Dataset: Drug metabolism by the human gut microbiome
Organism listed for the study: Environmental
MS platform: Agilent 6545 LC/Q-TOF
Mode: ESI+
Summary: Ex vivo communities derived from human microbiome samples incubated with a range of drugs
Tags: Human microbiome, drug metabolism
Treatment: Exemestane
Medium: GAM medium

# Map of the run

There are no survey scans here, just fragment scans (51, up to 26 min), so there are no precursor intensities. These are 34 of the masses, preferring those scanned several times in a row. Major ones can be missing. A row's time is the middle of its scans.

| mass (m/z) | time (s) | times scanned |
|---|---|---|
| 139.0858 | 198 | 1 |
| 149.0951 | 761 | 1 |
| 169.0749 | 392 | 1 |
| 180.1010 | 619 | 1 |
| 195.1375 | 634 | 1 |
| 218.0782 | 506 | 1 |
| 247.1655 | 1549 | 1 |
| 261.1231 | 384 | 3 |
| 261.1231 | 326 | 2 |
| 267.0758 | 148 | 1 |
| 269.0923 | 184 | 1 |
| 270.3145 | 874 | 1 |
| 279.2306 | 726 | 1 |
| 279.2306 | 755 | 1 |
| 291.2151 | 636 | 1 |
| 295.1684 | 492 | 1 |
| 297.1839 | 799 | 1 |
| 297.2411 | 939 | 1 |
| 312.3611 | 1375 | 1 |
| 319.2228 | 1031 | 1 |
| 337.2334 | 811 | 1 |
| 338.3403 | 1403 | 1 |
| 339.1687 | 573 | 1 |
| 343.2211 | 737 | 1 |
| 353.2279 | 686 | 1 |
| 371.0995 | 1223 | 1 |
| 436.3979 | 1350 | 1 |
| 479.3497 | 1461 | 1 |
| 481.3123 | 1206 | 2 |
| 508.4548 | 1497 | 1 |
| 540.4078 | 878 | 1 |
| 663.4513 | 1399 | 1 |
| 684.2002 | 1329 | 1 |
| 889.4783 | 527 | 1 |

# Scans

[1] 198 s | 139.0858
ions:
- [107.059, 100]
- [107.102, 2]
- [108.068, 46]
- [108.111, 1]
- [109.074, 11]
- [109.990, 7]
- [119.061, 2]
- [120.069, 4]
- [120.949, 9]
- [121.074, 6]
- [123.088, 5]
Likely formula C7H10N2O ([M+H]+, ion C7H11N2O+).
Peaks: 107.059: C6H7N2+; 109.074: C6H9N2+; 121.074: C7H9N2+
Structure candidates for C7H10N2O [M+H]+, most likely first: 2-(3-methylpyrazin-2-yl)ethanol, Cc1nccnc1CCO (9%); 4-(1H-imidazol-5-yl)but-3-en-1-ol, OCCC=Cc1cnc[nH]1 (4%); 2-pyrazin-2-ylpropan-1-ol, CC(CO)c1cnccn1 (4%); not listed (83%)

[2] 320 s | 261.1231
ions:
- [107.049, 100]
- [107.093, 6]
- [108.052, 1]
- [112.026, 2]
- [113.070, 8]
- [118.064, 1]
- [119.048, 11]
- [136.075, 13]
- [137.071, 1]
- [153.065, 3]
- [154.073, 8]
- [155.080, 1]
Formula C14H16N2O3, ion [M+H]+. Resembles cyclo(tyrosyl-prolyl) (O=C1NC(Cc2ccc(O)cc2)C(=O)N2CCCC12) but not peak for peak; possibly an isomer.
Peaks: 107.049: C7H7O+; 113.070: C5H9N2O+; 118.064: C8H8N+; 119.048: C8H7O+; 136.075: C8H10NO+; 137.071: C7H9N2O+; 153.065: C7H9N2O2+; 155.080: C7H11N2O2+

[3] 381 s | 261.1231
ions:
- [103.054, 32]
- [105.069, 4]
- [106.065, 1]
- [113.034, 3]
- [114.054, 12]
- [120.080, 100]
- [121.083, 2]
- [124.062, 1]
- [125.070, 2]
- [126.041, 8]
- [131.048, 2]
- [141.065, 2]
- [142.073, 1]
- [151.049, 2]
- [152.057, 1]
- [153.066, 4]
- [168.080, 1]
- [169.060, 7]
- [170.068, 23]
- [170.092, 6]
Tentative: cyclo(Phe-4-Hyp) (C14H16N2O3, [M+H]+), O=C1NC(Cc2ccccc2)C(=O)N2CC(O)CC12, or a close isomer. Class: Organic acids and derivatives / Carboxylic acids and derivatives.
Peaks: 103.054: C8H7+; 105.069: C8H9+; 113.034: C4H5N2O2+; 114.054: C5H8NO2+; 120.080: C8H10N+; 125.070: C6H9N2O+; 131.048: C9H7O+; 151.049: C7H7N2O2+; 153.066: C7H9N2O2+; 168.080: C12H10N+; 169.060: C7H9N2O3+

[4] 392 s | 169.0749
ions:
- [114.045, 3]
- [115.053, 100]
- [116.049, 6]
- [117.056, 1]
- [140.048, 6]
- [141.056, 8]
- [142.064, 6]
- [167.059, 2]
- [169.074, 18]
[M+H]+, C11H8N2, c1ccc2c(c1)[nH]c1cnccc12, Norharman [level 2].
Peaks: 115.053: C9H7+; 116.049: C8H6N+; 140.048: C10H6N+; 142.064: C10H8N+; 169.074: C11H9N2+ precursor

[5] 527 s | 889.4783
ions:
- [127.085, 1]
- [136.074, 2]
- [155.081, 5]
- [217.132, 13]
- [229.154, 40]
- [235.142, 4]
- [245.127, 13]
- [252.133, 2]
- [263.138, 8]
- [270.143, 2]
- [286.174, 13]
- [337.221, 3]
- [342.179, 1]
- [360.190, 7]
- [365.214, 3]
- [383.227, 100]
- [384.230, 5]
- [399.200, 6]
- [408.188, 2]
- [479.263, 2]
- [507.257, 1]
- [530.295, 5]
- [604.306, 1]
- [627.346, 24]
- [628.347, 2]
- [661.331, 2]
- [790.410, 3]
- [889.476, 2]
Tentatively CCC(C)C(NC(=O)C1CCCN1C(=O)CNC(=O)C1CCCN1C(=O)C(Cc1ccccc1)NC(=O)C1CCCN1C(=O)C(Cc1ccc(O)cc1)NC(=O)C(N)C(C)C)C(=O)O or a related isomer (C46H64N8O10, [M+H]+). Likely class: Carboxylic acids and derivatives.
Peaks: 155.081: C7H11N2O2+; 217.132: C13H17N2O+; 229.154: C11H21N2O3+; 263.138: C14H19N2O3+; 889.476: C46H65N8O10+ precursor
Structure candidates for C46H64N8O10 [M+H]+, most likely first: CCC(C)C(NC(=O)C1CCCN1C(=O)CNC(=O)C1CCCN1C(=O)C(Cc1ccccc1)NC(=O)C1CCCN1C(=O)C(Cc1ccc(O)cc1)NC(=O)C(N)C(C)C)C(=O)O (38%); not listed (62%)

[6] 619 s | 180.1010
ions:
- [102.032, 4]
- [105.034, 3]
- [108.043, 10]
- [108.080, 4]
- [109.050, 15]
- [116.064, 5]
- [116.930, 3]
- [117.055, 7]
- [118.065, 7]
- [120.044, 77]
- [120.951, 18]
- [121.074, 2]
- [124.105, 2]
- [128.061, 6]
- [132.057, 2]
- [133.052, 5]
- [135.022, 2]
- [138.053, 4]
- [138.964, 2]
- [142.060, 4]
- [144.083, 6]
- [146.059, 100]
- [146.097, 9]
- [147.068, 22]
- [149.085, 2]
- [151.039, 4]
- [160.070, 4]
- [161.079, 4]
Likely formula C10H13NO2 ([M+H]+, ion C10H14NO2+).
Peaks: 102.032: C7H4N+; 108.043: C6H6NO+; 108.080: C7H10N+; 118.065: C8H8N+; 120.044: C7H6NO+; 138.053: C7H8NO2+; 146.059: C9H8NO+

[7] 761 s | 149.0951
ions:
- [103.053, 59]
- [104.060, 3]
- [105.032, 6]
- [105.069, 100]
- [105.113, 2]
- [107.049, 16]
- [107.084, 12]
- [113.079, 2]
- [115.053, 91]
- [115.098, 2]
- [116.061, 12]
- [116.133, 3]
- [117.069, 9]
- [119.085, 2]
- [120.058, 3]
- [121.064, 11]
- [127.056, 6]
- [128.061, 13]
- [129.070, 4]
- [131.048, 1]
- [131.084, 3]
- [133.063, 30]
Likely formula C10H12O ([M+H]+, ion C10H13O+).
Peaks: 103.053: C8H7+; 105.069: C8H9+; 107.049: C7H7O+; 107.084: C8H11+; 115.053: C9H7+; 117.069: C9H9+; 121.064: C8H9O+; 133.063: C9H9O+

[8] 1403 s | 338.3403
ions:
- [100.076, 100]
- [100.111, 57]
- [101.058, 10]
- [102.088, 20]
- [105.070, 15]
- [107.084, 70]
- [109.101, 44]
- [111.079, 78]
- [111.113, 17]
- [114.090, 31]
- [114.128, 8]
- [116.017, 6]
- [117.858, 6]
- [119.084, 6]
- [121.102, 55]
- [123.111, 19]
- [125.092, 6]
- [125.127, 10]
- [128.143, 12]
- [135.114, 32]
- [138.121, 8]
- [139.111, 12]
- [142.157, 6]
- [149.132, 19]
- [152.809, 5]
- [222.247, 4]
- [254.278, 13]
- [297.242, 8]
A weak lead: FA 22:1 amide, C22H43NO, [M+H]+.
Peaks: 100.076: C5H10NO+; 100.111: C6H14N+; 105.070: C8H9+; 107.084: C8H11+; 109.101: C8H13+; 111.079: C7H11O+; 114.090: C6H12NO+; 114.128: C7H16N+; 119.084: C9H11+; 121.102: C9H13+; 128.143: C8H18N+; 139.111: C9H15O+; 149.132: C11H17+

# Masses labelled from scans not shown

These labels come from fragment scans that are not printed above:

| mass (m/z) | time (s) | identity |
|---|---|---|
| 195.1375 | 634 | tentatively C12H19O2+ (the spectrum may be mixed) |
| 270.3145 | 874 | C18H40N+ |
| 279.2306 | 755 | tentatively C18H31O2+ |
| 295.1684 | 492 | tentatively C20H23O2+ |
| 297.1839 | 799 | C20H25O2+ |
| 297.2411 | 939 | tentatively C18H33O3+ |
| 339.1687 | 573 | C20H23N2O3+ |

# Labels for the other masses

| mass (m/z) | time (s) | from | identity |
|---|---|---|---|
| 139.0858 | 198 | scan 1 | probably C7H10N2O [M+H]+ |
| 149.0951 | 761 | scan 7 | probably C10H12O [M+H]+ |
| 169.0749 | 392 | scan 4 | putatively Norharman, C11H8N2 [M+H]+ |
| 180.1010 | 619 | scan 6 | probably C10H13NO2 [M+H]+ |
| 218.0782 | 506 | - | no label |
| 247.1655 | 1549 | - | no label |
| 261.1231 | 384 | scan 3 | tentatively cyclo(Phe-4-Hyp) or an isomer, C14H16N2O3 [M+H]+ |
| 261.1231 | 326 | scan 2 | tentatively cyclo(tyrosyl-prolyl) or an isomer, C14H16N2O3 [M+H]+ |
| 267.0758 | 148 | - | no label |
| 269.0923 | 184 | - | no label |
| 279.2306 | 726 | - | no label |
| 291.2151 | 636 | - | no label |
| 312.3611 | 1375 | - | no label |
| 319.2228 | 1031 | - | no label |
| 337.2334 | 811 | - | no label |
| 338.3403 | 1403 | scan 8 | tentatively FA 22:1 amide, C22H43NO [M+H]+, usually a lab contaminant |
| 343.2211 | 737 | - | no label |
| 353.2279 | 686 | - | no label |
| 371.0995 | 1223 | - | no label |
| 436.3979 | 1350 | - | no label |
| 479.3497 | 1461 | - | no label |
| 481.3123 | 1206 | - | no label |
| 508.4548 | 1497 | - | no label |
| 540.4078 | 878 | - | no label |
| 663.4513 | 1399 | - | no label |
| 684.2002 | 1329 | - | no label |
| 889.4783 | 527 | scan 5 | tentatively CCC(C)C(NC(=O)C1CCCN1C(=O)CNC(=O)C1CCCN1C(=O)C(Cc1ccccc1)NC(=O)C1CCCN1C(=O)C(Cc1ccc(O)cc1)NC(=O)C(N)C(C)C)C(=O)O or an isomer, C46H64N8O10 [M+H]+ |

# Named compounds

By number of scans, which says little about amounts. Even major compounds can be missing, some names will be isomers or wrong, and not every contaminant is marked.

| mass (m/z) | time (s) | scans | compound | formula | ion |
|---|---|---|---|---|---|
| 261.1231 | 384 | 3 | tentatively cyclo(Phe-4-Hyp) or an isomer | C14H16N2O3 | [M+H]+ |
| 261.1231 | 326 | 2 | tentatively cyclo(tyrosyl-prolyl) or an isomer | C14H16N2O3 | [M+H]+ |
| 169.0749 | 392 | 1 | putatively Norharman | C11H8N2 | [M+H]+ |
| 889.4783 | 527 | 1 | tentatively CCC(C)C(NC(=O)C1CCCN1C(=O)CNC(=O)C1CCCN1C(=O)C(Cc1ccccc1)NC(=O)C1CCCN1C(=O)C(Cc1ccc(O)cc1)NC(=O)C(N)C(C)C)C(=O)O or an isomer | C46H64N8O10 | [M+H]+ |
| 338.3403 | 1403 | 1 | tentatively FA 22:1 amide, usually a lab contaminant | C22H43NO | [M+H]+ |